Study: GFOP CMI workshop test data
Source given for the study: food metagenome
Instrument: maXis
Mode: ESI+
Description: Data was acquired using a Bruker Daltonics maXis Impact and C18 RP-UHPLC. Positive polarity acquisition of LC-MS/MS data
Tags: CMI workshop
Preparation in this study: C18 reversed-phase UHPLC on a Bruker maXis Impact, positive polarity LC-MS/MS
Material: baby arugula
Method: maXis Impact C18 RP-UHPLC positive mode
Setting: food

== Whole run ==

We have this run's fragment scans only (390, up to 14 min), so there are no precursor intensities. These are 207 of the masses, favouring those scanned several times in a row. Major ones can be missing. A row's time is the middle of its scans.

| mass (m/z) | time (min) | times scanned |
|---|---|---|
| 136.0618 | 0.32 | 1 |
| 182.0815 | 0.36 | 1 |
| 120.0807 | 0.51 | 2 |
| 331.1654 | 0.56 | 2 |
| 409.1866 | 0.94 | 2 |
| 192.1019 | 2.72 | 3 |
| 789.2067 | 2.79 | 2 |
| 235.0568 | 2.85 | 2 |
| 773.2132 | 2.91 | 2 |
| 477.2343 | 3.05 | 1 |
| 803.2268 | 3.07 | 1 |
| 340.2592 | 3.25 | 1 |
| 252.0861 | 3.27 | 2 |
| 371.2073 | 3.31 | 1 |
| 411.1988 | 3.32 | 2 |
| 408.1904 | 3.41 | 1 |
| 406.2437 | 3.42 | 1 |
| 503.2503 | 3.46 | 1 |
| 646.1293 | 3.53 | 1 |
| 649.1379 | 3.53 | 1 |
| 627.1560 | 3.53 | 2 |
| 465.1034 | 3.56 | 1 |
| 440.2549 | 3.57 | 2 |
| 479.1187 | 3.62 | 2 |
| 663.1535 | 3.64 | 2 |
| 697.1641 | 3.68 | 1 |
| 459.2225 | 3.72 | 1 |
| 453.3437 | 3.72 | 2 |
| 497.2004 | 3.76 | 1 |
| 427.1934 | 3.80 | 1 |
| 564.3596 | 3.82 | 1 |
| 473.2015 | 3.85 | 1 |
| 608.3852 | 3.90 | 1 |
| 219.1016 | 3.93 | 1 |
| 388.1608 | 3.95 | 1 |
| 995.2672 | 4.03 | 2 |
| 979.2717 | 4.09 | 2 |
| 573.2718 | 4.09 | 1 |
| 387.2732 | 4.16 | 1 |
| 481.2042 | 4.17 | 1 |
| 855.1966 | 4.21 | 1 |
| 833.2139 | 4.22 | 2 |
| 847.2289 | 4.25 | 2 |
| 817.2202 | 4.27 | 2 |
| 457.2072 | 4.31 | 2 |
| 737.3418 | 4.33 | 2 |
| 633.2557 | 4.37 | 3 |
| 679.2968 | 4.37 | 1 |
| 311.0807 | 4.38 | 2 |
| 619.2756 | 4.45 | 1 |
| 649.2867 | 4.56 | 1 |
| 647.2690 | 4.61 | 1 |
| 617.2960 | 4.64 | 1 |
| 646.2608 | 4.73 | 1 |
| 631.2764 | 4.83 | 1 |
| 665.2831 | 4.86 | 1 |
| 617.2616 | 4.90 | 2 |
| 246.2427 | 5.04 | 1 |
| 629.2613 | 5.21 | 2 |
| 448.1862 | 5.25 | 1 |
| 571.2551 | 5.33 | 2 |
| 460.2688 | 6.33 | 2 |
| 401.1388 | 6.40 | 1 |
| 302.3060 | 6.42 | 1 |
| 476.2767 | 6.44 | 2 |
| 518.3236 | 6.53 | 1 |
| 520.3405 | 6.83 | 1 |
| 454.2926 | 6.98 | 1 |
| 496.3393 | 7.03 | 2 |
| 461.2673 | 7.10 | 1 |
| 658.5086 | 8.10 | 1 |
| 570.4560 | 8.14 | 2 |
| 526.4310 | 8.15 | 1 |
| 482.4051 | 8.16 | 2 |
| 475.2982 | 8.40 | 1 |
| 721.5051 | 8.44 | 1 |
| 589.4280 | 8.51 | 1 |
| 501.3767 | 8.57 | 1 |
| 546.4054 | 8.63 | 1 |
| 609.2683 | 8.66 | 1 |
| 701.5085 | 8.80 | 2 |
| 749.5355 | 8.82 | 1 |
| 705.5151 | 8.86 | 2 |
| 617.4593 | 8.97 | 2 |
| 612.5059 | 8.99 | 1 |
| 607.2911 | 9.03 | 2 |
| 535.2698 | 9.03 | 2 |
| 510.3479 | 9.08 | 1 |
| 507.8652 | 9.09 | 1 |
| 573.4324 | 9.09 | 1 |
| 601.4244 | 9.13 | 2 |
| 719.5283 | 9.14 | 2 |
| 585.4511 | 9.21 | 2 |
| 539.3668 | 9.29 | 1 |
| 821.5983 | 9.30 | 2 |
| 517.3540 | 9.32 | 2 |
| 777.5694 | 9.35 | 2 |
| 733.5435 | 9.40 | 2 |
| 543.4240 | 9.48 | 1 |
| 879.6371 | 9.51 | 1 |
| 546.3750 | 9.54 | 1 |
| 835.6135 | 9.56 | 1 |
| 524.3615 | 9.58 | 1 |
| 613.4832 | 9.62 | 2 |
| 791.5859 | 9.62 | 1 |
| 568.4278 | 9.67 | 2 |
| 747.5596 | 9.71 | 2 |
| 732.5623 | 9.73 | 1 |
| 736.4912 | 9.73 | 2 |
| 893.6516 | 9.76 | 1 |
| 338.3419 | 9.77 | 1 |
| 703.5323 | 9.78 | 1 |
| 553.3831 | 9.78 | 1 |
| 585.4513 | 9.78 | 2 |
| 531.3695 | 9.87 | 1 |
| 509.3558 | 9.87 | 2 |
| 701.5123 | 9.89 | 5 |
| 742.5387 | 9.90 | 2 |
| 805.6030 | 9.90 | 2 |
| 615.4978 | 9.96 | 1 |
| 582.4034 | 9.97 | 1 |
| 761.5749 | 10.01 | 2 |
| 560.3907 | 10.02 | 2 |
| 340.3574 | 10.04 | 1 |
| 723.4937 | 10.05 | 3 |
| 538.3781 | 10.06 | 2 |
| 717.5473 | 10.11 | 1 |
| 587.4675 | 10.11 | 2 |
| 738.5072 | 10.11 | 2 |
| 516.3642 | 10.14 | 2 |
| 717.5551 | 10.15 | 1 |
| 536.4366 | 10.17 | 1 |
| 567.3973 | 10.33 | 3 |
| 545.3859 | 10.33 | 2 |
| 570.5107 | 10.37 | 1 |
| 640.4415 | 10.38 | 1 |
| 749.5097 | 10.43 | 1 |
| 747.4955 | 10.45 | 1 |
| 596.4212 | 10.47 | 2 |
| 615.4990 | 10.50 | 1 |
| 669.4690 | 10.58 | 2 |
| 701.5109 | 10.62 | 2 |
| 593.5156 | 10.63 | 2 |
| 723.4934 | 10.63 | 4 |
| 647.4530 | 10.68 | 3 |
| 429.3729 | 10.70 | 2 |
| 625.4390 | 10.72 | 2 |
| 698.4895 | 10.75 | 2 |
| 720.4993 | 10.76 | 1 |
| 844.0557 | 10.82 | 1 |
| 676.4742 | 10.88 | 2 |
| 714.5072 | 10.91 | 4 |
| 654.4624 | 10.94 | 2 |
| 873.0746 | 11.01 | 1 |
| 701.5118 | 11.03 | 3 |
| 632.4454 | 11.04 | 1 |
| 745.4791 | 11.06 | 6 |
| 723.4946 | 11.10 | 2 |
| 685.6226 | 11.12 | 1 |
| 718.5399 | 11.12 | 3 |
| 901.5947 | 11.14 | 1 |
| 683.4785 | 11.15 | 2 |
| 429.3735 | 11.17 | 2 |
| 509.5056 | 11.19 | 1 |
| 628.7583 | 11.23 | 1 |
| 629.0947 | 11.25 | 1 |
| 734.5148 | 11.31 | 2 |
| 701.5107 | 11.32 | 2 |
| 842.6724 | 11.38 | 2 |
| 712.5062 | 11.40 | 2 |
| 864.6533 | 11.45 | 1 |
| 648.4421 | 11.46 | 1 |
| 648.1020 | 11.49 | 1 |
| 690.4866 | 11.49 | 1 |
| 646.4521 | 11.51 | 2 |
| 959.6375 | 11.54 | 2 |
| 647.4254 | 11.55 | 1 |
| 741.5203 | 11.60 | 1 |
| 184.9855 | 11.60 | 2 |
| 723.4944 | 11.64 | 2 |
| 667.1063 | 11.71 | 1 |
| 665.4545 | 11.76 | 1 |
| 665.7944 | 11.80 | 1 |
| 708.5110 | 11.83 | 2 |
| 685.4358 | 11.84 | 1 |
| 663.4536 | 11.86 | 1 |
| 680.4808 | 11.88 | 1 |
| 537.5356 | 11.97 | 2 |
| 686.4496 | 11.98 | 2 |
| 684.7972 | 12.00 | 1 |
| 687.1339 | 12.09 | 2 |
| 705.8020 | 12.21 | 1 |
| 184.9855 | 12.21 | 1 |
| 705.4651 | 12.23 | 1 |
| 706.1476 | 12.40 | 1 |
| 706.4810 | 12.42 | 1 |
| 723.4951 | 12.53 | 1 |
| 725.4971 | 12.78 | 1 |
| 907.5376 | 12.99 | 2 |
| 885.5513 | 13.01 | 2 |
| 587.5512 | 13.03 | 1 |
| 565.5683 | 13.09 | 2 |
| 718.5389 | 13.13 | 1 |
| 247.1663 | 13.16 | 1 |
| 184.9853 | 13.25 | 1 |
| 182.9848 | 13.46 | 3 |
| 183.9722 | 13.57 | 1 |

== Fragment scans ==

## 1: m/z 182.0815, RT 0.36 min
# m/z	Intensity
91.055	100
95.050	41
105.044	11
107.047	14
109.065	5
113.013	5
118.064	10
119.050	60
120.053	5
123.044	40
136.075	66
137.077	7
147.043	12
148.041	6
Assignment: Neutral formula C9H11NO3 ([M+H]+); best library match Tyrosine, SMILES NC(Cc1ccc(O)cc1)C(=O)O. The spectrum does not separate it from 3-Hydroxyphenylalanine (NC(Cc1cccc(O)c1)C(=O)O). Belongs to Organic acids and derivatives / Carboxylic acids and derivatives.
Assigned peaks:
- 91.055 C7H7+ loss of C2H5NO3
- 95.050 C6H7O+ loss of C3H5NO2
- 109.065 C7H9O+ loss of C2H3NO2
- 119.050 C8H7O+ loss of CH5NO2
- 123.044 C7H7O2+ loss of C2H5NO
- 136.075 C8H10NO+ loss of CH2O2

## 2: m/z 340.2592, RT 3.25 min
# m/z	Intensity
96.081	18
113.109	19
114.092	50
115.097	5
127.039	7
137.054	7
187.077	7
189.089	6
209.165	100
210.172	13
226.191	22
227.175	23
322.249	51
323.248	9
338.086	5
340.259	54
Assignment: Likely O=C1CCCCCNC(=O)CCCCCNC(=O)CCCCCN1 (C18H33N3O3, [M+H]+). Class: Lactams.
Assigned peaks:
- 96.081 C6H10N+
- 114.092 C6H12NO+
- 127.039 C6H7O3+
- 209.165 C12H21N2O+
- 226.191 C12H24N3O+
- 227.175 C12H23N2O2+
- 322.249 C18H32N3O2+ loss of H2O
- 340.259 C18H34N3O3+ (precursor)
Ranked candidates for C18H33N3O3 [M+H]+:
- O=C1CCCCCNC(=O)CCCCCNC(=O)CCCCCN1: 0.73
- something else: 0.27

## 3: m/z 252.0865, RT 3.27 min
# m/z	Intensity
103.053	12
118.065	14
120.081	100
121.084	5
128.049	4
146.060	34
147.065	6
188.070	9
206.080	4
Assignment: Tentatively n-carboxyacetyl-d-phenylalanine, O=C(O)CC(=O)NC(Cc1ccccc1)C(=O)O (C12H13NO5, [M+H]+).
Assigned peaks:
- 118.065 C8H8N+
- 120.081 C8H10N+
- 128.049 C9H6N+
- 146.060 C9H8NO+
- 188.070 C11H10NO2+ loss of CH2O2 + H2O
Ranked candidates for C12H13NO5 [M+H]+:
- n-carboxyacetyl-d-phenylalanine, O=C(O)CC(=O)NC(Cc1ccccc1)C(=O)O: 0.52
- something else: 0.48

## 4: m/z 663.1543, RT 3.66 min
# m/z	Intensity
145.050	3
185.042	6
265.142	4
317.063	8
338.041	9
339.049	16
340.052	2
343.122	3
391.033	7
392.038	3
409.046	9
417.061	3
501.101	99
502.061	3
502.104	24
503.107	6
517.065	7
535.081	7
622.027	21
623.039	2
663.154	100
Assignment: Isorhamnetin-3,7-di-O-glucoside, COc1cc(-c2oc3cc(OC4OC(CO)C(O)C(O)C4O)cc(O)c3c(=O)c2OC2OC(CO)C(O)C(O)C2O)ccc1O or a close isomer (C28H32O17, [M+Na]+). Class: Flavonoids.
Assigned peaks:
- 185.042 C6H10NaO5+
- 317.063 C14H14NaO7+
- 501.101 C22H22NaO12+
- 663.154 C28H32NaO17+ (precursor)
Ranked candidates for C28H32O17 [M+Na]+:
- Isorhamnetin-3,7-di-O-glucoside, COc1cc(-c2oc3cc(OC4OC(CO)C(O)C(O)C4O)cc(O)c3c(=O)c2OC2OC(CO)C(O)C(O)C2O)ccc1O: 0.10
- COc1ccc(-c2cc(=O)c3c(O)c(OC4OC(CO)C(O)C(O)C4O)c(O)c(OC4OC(CO)C(O)C(O)C4O)c3o2)cc1: 0.05
- COc1cc(-c2oc3cc(O)cc(O)c3c(=O)c2OC2OC(CO)C(O)C(O)C2O)ccc1OC1OC(CO)C(O)C(O)C1O: 0.04
- something else: 0.81

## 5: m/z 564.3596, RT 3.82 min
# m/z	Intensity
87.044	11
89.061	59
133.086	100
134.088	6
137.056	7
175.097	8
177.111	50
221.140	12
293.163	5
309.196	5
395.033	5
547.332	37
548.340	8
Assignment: [M+NH4]+ of C24H50O13: dodecaethylene glycol, OCCOCCOCCOCCOCCOCCOCCOCCOCCOCCOCCOCCO. Class: Organooxygen compounds.
Assigned peaks:
- 87.044 C4H7O2+
- 89.061 C4H9O2+
- 133.086 C6H13O3+
- 175.097 C8H15O4+
- 177.111 C8H17O4+
- 221.140 C13H19NO2+•
- 547.332 C24H51O13+ loss of NH3
Ranked candidates for C24H50O13 [M+NH4]+:
- dodecaethylene glycol, OCCOCCOCCOCCOCCOCCOCCOCCOCCOCCOCCOCCO: 0.95
- something else: 0.05

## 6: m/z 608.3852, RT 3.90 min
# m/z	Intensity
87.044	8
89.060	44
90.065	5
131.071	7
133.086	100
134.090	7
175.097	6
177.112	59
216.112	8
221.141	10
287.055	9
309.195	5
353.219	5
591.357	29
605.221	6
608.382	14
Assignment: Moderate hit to HO-PEG13-OH, OCCOCCOCCOCCOCCOCCOCCOCCOCCOCCOCCOCCOCCO; C26H54O14 as [M+NH4]+. The formula is firmer than the structure.
Assigned peaks:
- 87.044 C4H7O2+
- 89.060 C4H9O2+
- 133.086 C6H13O3+
- 177.112 C8H17O4+
- 608.382 C26H58NO14+ (precursor)

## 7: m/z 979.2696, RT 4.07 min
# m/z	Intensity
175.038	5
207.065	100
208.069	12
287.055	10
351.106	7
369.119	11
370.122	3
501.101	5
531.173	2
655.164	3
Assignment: Tentatively COc1cc(C=CC(=O)OC2C(OC3C(Oc4c(-c5ccc(O)cc5)oc5cc(OC6OC(CO)C(O)C(O)C6O)cc(O)c5c4=O)OC(CO)C(O)C3O)OC(CO)C(O)C2O)cc(OC)c1O or a related isomer (C44H50O25, [M+H]+). Class: Flavonoids.
Assigned peaks:
- 175.038 C10H7O3+
- 207.065 C11H11O4+
- 287.055 C15H11O6+
- 351.106 C17H19O8+
- 369.119 C17H21O9+
- 501.101 C24H21O12+
Ranked candidates for C44H50O25 [M+H]+:
- COc1cc(C=CC(=O)OC2C(OC3C(Oc4c(-c5ccc(O)cc5)oc5cc(OC6OC(CO)C(O)C(O)C6O)cc(O)c5c4=O)OC(CO)C(O)C3O)OC(CO)C(O)C2O)cc(OC)c1O: 0.10
- COc1cc(C=CC(=O)OC2C(Oc3c(-c4ccc(O)cc4)oc4cc(OC5OC(CO)C(O)C(O)C5OC5OC(CO)C(O)C(O)C5O)cc(O)c4c3=O)OC(CO)C(O)C2O)cc(OC)c1O: 0.10
- COc1cc(C=CC(=O)OCC2OC(OC3C(Oc4c(-c5ccc(O)cc5)oc5cc(OC6OC(CO)C(O)C(O)C6O)cc(O)c5c4=O)OC(CO)C(O)C3O)C(O)C(O)C2O)cc(OC)c1O: 0.04
- something else: 0.76

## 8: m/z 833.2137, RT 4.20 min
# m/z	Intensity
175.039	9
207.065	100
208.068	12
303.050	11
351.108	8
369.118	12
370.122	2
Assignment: Tentatively Quercetin 3-(6'''-sinapylglucosyl)(1->2)-galactoside, COc1cc(C=CC(=O)OCC2OC(OC3C(Oc4c(-c5ccc(O)c(O)c5)oc5cc(O)cc(O)c5c4=O)OC(CO)C(O)C3O)C(O)C(O)C2O)cc(OC)c1O or a related isomer (C38H40O21, [M+H]+). Class: Flavonoids.
Assigned peaks:
- 175.039 C10H7O3+
- 207.065 C11H11O4+
- 303.050 C15H11O7+
- 351.108 C17H19O8+
- 369.118 C17H21O9+
Ranked candidates for C38H40O21 [M+H]+:
- Quercetin 3-(6'''-sinapylglucosyl)(1->2)-galactoside, COc1cc(C=CC(=O)OCC2OC(OC3C(Oc4c(-c5ccc(O)c(O)c5)oc5cc(O)cc(O)c5c4=O)OC(CO)C(O)C3O)C(O)C(O)C2O)cc(OC)c1O: 0.22
- COc1cc(C=CC(=O)OC2C(OC3C(Oc4c(-c5ccc(O)c(O)c5)oc5cc(O)cc(O)c5c4=O)OC(CO)C(O)C3O)OC(CO)C(O)C2O)cc(OC)c1O (in silico): 0.04
- COc1cc(C=CC(=O)OCC2OC(Oc3c(-c4ccc(O)c(O)c4)oc4cc(O)cc(O)c4c3=O)C(OC3OC(CO)C(O)C(O)C3O)C(O)C2O)cc(OC)c1O (in silico): 0.04
- something else: 0.70

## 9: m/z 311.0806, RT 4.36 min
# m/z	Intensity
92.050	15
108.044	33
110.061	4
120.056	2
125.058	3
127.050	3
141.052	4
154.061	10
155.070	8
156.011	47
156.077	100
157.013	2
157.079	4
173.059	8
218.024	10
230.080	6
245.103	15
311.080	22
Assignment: Likely Sulfadimethoxine, COc1cc(NS(=O)(=O)c2ccc(N)cc2)nc(OC)n1 (C12H14N4O4S, [M+H]+). Class: Benzene and substituted derivatives.
Assigned peaks:
- 92.050 C6H6N+
- 108.044 C6H6NO+
- 154.061 C6H8N3O2+
- 155.070 C8H11O3+
- 156.011 C6H6NO2S+
- 156.077 C6H10N3O2+
- 218.024 C6H8N3O4S+ loss of C6H7N
- 245.103 C12H13N4O2+ loss of H2O2S
- 311.080 C12H15N4O4S+ (precursor)
Ranked candidates for C12H14N4O4S [M+H]+:
- Sulfadimethoxine, COc1cc(NS(=O)(=O)c2ccc(N)cc2)nc(OC)n1: 0.79
- sulphamoprine, COc1cc(OC)nc(NS(=O)(=O)c2ccc(N)cc2)n1: 0.09
- Sulfadoxine, COc1ncnc(NS(=O)(=O)c2ccc(N)cc2)c1OC: 0.05
- something else: 0.07

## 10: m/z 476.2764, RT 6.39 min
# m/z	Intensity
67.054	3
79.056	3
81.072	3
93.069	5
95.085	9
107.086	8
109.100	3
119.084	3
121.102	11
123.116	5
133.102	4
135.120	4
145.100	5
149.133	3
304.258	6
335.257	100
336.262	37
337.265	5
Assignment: LPE 18:3, C23H42NO7P, [M+H]+; lysophosphatidylethanolamine by its class-specific fragments. Double-bond position and branching are not determined.
Assigned peaks:
- 95.085 C7H11+
- 107.086 C8H11+
- 123.116 C9H15+
- 145.100 C11H13+
- 335.257 C21H35O3+

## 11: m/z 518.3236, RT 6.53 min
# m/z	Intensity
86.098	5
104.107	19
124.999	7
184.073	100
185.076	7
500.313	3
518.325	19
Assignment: Fragments are those of a lysophosphatidylcholine. Mass fits LPC 18:3, C26H48NO7P, as [M+H]+. Double-bond position and branching are not determined.
Assigned peaks:
- 104.107 C5H14NO+
- 124.999 C2H6O4P+
- 184.073 C5H15NO4P+
- 518.325 C26H49NO7P+ (precursor)

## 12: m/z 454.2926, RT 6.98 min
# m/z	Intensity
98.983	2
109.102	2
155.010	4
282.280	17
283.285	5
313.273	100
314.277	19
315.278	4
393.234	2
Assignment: lysophosphatidylethanolamine; LPE 16:0; C21H44NO7P; [M+H]+.
Assigned peaks:
- 282.280 C18H36NO+
- 313.273 C19H37O3+

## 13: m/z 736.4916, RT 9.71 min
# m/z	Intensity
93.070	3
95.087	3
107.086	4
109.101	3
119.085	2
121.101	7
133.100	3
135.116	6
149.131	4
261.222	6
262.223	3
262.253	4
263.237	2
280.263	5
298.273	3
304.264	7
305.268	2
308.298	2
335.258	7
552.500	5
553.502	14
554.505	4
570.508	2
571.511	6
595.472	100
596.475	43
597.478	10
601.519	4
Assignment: PE 36:6, C41H70NO8P, [M+H]+; phosphatidylethanolamine by its class-specific fragments. Sum composition; the individual chains are not resolved.
Assigned peaks:
- 121.101 C9H13+
- 261.222 C18H29O+
- 280.263 C18H34NO+
- 304.264 C20H34NO+
- 335.258 C21H35O3+
- 552.500 C34H66NO4+
- 571.511 C38H67O3+
- 595.472 C39H63O4+
- 601.519 C39H69O4+

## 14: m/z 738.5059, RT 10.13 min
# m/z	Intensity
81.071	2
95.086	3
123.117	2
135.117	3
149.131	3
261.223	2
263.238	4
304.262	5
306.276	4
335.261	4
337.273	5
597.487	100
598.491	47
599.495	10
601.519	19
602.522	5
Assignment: PE 36:5, C41H72NO8P, [M+H]+; phosphatidylethanolamine by its class-specific fragments. Only the total of carbons and double bonds is known.
Assigned peaks:
- 337.273 C21H37O3+
- 597.487 C39H65O4+
- 601.519 C39H69O4+

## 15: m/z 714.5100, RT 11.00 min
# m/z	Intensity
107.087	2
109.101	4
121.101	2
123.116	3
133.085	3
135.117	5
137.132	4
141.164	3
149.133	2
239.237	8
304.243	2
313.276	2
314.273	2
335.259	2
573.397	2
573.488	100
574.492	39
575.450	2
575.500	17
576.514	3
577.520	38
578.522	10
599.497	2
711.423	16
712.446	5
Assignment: phosphatidylethanolamine; PE 34:3; C39H72NO8P; [M+H]+. Only the total of carbons and double bonds is known.
Assigned peaks:
- 109.101 C8H13+
- 135.117 C10H15+
- 137.132 C10H17+
- 239.237 C16H31O+
- 573.488 C37H65O4+
- 577.520 C37H69O4+

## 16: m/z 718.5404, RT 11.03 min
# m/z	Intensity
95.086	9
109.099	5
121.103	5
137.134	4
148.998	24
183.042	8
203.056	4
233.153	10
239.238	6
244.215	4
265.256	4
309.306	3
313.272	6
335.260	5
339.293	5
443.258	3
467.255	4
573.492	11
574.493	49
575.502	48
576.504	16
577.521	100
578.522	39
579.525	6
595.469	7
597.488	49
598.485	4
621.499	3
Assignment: [M+H]+ of PE 34:1, C39H76NO8P (rule-based lipid annotation). Sum composition; the individual chains are not resolved.
Assigned peaks:
- 95.086 C7H11+
- 183.042 C5H12O5P+
- 233.153 C15H21O2+
- 239.238 C16H31O+
- 313.272 C19H37O3+
- 335.260 C21H35O3+
- 574.493 C33H69NO4P+
- 575.502 C37H67O4+
- 577.521 C37H69O4+
- 595.469 C32H68O7P+
- 598.485 C38H64NO4+

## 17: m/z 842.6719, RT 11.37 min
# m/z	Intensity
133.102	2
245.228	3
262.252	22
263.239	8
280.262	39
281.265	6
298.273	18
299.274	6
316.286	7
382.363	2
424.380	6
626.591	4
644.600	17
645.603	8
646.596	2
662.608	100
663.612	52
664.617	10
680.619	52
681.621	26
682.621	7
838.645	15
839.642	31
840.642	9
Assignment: A weak lead: HexCer 42:2;O4, C48H91NO10, [M+H]+.
Assigned peaks:
- 262.252 C18H32N+
- 280.262 C18H34NO+
- 298.273 C18H36NO2+
- 316.286 C18H38NO3+
- 424.380 C26H50NO3+
- 644.600 C42H78NO3+
- 662.608 C42H80NO4+
- 680.619 C42H82NO5+
- 681.621 C46H81O3+

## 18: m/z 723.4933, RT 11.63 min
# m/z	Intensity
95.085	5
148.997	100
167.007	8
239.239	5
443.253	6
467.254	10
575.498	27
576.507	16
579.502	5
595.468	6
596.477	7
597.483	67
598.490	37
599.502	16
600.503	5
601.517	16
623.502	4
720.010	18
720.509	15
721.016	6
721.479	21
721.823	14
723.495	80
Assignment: Tentatively CCCCCC=CCC=CCCCCCCCC(=O)OCC(COP(=O)(O)OCC)OC(=O)CCCCCCCCCCCCCCC or a related isomer (C39H73O8P, [M+Na]+).
Assigned peaks:
- 95.085 C7H11+
- 148.997 C2H7NaO4P+
- 167.007 C2H9NaO5P+
- 467.254 C23H41NaO6P+
- 598.490 C37H67NaO4+•
- 599.502 C37H68NaO4+
- 601.517 C37H70NaO4+
- 723.495 C39H73NaO8P+ (precursor)

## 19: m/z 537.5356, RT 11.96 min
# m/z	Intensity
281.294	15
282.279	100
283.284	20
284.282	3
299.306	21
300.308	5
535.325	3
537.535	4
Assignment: Tentatively N-[2-(hexadecanoylamino)ethyl]hexadecanamide, CCCCCCCCCCCCCCCC(=O)NCCNC(=O)CCCCCCCCCCCCCCC or a related isomer (C34H68N2O2, [M+H]+). Class: Fatty Acyls.
Assigned peaks:
- 281.294 C18H37N2+
- 282.279 C18H36NO+
- 299.306 C18H39N2O+
- 537.535 C34H69N2O2+ (precursor)

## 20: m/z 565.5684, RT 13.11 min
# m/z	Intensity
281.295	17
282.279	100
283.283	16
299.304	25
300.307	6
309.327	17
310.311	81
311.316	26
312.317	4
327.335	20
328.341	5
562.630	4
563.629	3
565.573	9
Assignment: Likely N-[2-(hexadecanoylamino)ethyl]octadecanamide, CCCCCCCCCCCCCCCCCC(=O)NCCNC(=O)CCCCCCCCCCCCCCC or a close isomer (C36H72N2O2, [M+H]+). Class: Fatty Acyls.
Assigned peaks:
- 281.295 C18H37N2+
- 282.279 C18H36NO+
- 299.304 C18H39N2O+
- 309.327 C20H41N2+
- 310.311 C20H40NO+

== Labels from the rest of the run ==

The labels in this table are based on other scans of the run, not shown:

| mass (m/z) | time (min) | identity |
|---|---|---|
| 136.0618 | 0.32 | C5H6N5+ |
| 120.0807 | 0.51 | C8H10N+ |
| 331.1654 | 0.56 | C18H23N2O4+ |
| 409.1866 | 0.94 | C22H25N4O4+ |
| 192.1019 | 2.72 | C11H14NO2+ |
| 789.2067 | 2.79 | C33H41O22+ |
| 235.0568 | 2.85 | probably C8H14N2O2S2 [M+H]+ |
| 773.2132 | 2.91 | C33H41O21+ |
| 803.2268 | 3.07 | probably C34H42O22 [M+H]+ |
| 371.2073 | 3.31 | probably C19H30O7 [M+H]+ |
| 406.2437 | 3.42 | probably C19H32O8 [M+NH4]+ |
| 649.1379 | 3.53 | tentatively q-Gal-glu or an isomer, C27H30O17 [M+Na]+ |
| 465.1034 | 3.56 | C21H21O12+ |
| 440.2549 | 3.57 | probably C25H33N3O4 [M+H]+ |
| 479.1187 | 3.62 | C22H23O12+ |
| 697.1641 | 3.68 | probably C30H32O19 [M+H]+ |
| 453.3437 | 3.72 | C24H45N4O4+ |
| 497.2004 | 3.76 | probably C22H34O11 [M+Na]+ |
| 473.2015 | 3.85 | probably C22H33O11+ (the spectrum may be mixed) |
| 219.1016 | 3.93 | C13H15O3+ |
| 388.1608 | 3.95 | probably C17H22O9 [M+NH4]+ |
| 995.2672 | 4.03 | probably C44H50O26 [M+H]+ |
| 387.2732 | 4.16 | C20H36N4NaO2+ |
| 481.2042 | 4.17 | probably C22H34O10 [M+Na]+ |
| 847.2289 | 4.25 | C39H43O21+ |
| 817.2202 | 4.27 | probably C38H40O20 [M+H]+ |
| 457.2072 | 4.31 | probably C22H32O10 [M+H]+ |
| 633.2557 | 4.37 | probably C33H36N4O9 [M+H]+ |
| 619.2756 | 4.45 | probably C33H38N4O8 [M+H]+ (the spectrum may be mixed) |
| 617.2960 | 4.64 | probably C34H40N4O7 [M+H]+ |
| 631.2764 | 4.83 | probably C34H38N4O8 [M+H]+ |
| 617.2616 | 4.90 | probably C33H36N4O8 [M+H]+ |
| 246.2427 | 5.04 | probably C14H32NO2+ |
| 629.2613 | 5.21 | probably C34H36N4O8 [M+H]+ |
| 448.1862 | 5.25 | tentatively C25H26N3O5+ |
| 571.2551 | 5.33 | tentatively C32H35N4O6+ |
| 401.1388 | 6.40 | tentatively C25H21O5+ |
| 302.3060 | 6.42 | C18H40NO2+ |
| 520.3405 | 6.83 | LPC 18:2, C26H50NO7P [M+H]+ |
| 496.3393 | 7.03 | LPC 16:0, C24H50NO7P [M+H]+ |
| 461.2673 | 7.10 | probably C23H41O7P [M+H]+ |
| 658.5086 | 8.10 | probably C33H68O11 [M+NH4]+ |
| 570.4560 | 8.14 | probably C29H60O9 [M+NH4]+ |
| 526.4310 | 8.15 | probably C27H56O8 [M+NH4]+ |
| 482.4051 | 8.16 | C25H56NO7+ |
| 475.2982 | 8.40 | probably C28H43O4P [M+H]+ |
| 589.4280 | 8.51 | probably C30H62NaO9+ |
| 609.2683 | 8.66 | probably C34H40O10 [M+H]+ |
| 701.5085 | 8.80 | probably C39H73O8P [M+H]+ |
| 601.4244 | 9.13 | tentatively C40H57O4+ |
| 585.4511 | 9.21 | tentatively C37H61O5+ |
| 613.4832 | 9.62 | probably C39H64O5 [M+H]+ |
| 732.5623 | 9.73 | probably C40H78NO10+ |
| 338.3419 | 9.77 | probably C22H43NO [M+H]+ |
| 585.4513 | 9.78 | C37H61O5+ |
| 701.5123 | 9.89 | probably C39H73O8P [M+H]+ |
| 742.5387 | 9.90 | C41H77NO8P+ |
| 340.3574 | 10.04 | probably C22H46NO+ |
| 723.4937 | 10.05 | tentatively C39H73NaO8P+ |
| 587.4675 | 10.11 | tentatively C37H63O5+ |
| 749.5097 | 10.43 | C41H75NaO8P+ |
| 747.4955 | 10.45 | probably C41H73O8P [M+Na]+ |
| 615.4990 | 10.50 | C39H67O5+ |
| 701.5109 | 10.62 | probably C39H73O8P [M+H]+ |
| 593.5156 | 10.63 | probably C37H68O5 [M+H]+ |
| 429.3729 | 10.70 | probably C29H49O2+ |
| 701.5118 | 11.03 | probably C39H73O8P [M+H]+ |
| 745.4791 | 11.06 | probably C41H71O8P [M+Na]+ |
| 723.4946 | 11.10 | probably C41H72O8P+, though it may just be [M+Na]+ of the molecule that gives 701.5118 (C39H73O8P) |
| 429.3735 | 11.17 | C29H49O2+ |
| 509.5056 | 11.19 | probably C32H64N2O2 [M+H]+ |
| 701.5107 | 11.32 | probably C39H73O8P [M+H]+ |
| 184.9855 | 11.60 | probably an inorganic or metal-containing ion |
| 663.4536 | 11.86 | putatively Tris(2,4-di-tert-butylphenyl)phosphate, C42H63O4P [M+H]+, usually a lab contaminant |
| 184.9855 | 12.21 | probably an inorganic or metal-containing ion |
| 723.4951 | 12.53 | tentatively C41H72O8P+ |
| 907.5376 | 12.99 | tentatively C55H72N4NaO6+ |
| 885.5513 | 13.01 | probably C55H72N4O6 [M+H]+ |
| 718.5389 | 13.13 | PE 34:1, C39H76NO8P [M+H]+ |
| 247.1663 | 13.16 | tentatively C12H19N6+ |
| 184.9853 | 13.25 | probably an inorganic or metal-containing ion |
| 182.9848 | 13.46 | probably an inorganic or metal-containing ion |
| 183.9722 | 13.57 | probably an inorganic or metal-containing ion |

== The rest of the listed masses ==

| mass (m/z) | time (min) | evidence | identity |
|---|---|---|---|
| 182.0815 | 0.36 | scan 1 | putatively Tyrosine or an isomer, C9H11NO3 [M+H]+ |
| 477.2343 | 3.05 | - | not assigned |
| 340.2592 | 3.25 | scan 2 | likely O=C1CCCCCNC(=O)CCCCCNC(=O)CCCCCN1, C18H33N3O3 [M+H]+, usually a lab contaminant |
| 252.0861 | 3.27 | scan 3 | tentatively n-carboxyacetyl-d-phenylalanine, C12H13NO5 [M+H]+ |
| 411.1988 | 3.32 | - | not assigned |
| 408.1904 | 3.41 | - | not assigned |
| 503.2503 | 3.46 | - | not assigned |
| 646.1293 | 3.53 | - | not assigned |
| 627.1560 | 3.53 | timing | probably [M+H]+ of the molecule that gives 649.1379 (tentatively q-Gal-glu or an isomer) |
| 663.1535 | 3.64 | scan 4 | Isorhamnetin-3,7-di-O-glucoside or an isomer, C28H32O17 [M+Na]+ |
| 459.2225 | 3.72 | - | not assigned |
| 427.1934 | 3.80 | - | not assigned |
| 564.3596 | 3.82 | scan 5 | dodecaethylene glycol, C24H50O13 [M+NH4]+, usually a lab contaminant |
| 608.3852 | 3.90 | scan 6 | tentatively HO-PEG13-OH or an isomer, C26H54O14 [M+NH4]+, usually a lab contaminant |
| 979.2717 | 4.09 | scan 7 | tentatively COc1cc(C=CC(=O)OC2C(OC3C(Oc4c(-c5ccc(O)cc5)oc5cc(OC6OC(CO)C(O)C(O)C6O)cc(O)c5c4=O)OC(CO)C(O)C3O)OC(CO)C(O)C2O)cc(OC)c1O or an isomer, C44H50O25 [M+H]+ |
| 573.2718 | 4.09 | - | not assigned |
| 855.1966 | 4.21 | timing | probably [M+Na]+ of the molecule that gives 833.2139 (C38H40O21) |
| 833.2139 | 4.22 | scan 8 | tentatively Quercetin 3-(6'''-sinapylglucosyl)(1->2)-galactoside or an isomer, C38H40O21 [M+H]+ |
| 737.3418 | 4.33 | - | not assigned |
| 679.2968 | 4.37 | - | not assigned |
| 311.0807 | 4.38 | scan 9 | likely Sulfadimethoxine, C12H14N4O4S [M+H]+, often an added standard |
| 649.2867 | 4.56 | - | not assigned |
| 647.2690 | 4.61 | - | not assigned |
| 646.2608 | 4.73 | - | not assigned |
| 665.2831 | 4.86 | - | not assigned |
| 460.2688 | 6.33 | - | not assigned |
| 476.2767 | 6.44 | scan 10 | LPE 18:3, C23H42NO7P [M+H]+ |
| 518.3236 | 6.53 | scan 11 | LPC 18:3, C26H48NO7P [M+H]+ |
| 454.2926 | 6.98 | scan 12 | LPE 16:0, C21H44NO7P [M+H]+ |
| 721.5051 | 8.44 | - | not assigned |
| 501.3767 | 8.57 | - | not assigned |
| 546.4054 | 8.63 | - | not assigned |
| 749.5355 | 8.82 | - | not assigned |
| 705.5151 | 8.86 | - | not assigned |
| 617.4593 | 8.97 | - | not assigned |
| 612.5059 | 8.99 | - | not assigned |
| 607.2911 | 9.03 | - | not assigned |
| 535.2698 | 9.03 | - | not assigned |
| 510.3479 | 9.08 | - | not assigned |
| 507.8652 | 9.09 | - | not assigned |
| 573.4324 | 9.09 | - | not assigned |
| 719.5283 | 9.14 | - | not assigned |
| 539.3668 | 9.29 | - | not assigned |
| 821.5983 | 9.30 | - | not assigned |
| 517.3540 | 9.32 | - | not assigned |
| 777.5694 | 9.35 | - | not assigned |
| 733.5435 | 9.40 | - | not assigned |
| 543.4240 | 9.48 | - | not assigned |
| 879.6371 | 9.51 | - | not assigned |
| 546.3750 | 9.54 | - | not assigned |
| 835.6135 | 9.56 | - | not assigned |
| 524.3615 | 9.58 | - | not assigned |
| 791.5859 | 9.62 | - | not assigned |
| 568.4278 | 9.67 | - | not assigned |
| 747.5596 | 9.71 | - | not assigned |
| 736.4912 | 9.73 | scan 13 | PE 36:6, C41H70NO8P [M+H]+ |
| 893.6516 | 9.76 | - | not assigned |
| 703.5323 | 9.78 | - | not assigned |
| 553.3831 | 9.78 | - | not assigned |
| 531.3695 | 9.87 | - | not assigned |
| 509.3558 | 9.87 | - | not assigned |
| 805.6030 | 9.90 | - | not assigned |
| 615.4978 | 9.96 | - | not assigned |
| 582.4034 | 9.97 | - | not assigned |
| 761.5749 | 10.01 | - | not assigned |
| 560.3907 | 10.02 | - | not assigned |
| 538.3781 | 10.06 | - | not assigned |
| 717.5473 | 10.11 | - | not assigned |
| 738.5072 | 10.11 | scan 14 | PE 36:5, C41H72NO8P [M+H]+ |
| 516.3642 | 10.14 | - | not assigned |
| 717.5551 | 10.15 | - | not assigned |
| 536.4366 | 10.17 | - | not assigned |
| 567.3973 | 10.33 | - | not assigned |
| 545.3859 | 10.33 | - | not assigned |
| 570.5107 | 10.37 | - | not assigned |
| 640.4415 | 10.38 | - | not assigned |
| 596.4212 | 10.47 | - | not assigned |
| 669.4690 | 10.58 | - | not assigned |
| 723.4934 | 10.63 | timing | probably [M+Na]+ of the molecule that gives 701.5109 (C39H73O8P) |
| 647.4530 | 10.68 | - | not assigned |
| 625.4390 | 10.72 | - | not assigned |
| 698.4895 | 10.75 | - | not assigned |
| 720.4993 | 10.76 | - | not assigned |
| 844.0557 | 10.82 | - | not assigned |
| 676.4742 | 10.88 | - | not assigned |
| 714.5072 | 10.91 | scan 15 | PE 34:3, C39H72NO8P [M+H]+ |
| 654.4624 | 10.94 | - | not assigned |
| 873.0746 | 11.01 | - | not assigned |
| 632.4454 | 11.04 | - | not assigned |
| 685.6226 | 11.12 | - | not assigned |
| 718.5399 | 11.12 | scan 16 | PE 34:1, C39H76NO8P [M+H]+ |
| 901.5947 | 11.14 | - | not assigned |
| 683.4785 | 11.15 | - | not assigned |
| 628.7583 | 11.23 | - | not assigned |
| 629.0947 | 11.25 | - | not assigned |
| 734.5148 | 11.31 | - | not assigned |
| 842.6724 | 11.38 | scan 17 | tentatively HexCer 42:2;O4, C48H91NO10 [M+H]+ |
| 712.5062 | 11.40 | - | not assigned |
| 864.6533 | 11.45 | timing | probably [M+Na]+ of the molecule that gives 842.6724 (tentatively HexCer 42:2;O4) |
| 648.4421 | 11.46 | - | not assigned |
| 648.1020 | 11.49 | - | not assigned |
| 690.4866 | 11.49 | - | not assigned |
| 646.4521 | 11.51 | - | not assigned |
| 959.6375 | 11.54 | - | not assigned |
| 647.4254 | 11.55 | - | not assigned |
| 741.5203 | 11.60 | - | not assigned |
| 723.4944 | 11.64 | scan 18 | tentatively CCCCCC=CCC=CCCCCCCCC(=O)OCC(COP(=O)(O)OCC)OC(=O)CCCCCCCCCCCCCCC or an isomer, C39H73O8P [M+Na]+ |
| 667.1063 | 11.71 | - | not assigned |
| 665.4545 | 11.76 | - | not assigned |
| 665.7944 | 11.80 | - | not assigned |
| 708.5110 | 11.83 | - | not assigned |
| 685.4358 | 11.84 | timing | probably [M+Na]+ of the molecule that gives 663.4536 (putatively Tris(2,4-di-tert-butylphenyl)phosphate), usually a lab contaminant |
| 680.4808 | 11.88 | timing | probably [M+NH4]+ of the molecule that gives 663.4536 (putatively Tris(2,4-di-tert-butylphenyl)phosphate), usually a lab contaminant |
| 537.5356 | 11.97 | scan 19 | tentatively N-[2-(hexadecanoylamino)ethyl]hexadecanamide or an isomer, C34H68N2O2 [M+H]+, usually a lab contaminant |
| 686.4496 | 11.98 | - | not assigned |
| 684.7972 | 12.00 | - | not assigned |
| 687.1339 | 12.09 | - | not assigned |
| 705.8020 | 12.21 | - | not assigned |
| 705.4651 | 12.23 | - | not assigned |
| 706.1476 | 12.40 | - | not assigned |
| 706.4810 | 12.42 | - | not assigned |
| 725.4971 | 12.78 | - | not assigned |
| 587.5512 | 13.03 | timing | probably [M+Na]+ of the molecule that gives 565.5683 (likely N-[2-(hexadecanoylamino)ethyl]octadecanamide or an isomer), usually a lab contaminant |
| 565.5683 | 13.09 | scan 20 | likely N-[2-(hexadecanoylamino)ethyl]octadecanamide or an isomer, C36H72N2O2 [M+H]+, usually a lab contaminant |

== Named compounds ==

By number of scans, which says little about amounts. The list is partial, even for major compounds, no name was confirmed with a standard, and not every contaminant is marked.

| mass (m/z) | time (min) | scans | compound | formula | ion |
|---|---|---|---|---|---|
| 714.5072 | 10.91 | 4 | PE 34:3 | C39H72NO8P | [M+H]+ |
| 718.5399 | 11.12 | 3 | PE 34:1 | C39H76NO8P | [M+H]+ |
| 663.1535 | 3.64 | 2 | Isorhamnetin-3,7-di-O-glucoside or an isomer | C28H32O17 | [M+Na]+ |
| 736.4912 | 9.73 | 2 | PE 36:6 | C41H70NO8P | [M+H]+ |
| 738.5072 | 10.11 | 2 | PE 36:5 | C41H72NO8P | [M+H]+ |
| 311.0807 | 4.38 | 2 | likely Sulfadimethoxine, often an added standard | C12H14N4O4S | [M+H]+ |
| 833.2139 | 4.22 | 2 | tentatively Quercetin 3-(6'''-sinapylglucosyl)(1->2)-galactoside or an isomer | C38H40O21 | [M+H]+ |
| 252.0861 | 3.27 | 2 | tentatively n-carboxyacetyl-d-phenylalanine | C12H13NO5 | [M+H]+ |
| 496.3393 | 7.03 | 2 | LPC 16:0 | C24H50NO7P | [M+H]+ |
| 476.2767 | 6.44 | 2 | LPE 18:3 | C23H42NO7P | [M+H]+ |
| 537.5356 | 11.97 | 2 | tentatively N-[2-(hexadecanoylamino)ethyl]hexadecanamide or an isomer, usually a lab contaminant | C34H68N2O2 | [M+H]+ |
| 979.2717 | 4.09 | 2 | tentatively COc1cc(C=CC(=O)OC2C(OC3C(Oc4c(-c5ccc(O)cc5)oc5cc(OC6OC(CO)C(O)C(O)C6O)cc(O)c5c4=O)OC(CO)C(O)C3O)OC(CO)C(O)C2O)cc(OC)c1O or an isomer | C44H50O25 | [M+H]+ |
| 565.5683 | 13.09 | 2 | likely N-[2-(hexadecanoylamino)ethyl]octadecanamide or an isomer, usually a lab contaminant | C36H72N2O2 | [M+H]+ |
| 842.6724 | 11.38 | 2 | tentatively HexCer 42:2;O4 | C48H91NO10 | [M+H]+ |
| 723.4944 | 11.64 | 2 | tentatively CCCCCC=CCC=CCCCCCCCC(=O)OCC(COP(=O)(O)OCC)OC(=O)CCCCCCCCCCCCCCC or an isomer | C39H73O8P | [M+Na]+ |
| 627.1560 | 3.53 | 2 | tentatively q-Gal-glu or an isomer | C27H30O17 | probably [M+H]+ |
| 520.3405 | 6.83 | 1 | LPC 18:2 | C26H50NO7P | [M+H]+ |
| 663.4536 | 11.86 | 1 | putatively Tris(2,4-di-tert-butylphenyl)phosphate, usually a lab contaminant | C42H63O4P | [M+H]+ |
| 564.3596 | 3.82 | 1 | dodecaethylene glycol, usually a lab contaminant | C24H50O13 | [M+NH4]+ |
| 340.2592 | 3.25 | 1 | likely O=C1CCCCCNC(=O)CCCCCNC(=O)CCCCCN1, usually a lab contaminant | C18H33N3O3 | [M+H]+ |
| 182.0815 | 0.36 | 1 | putatively Tyrosine or an isomer | C9H11NO3 | [M+H]+ |
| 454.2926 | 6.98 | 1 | LPE 16:0 | C21H44NO7P | [M+H]+ |
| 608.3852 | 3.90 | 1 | tentatively HO-PEG13-OH or an isomer, usually a lab contaminant | C26H54O14 | [M+NH4]+ |
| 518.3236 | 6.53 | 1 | LPC 18:3 | C26H48NO7P | [M+H]+ |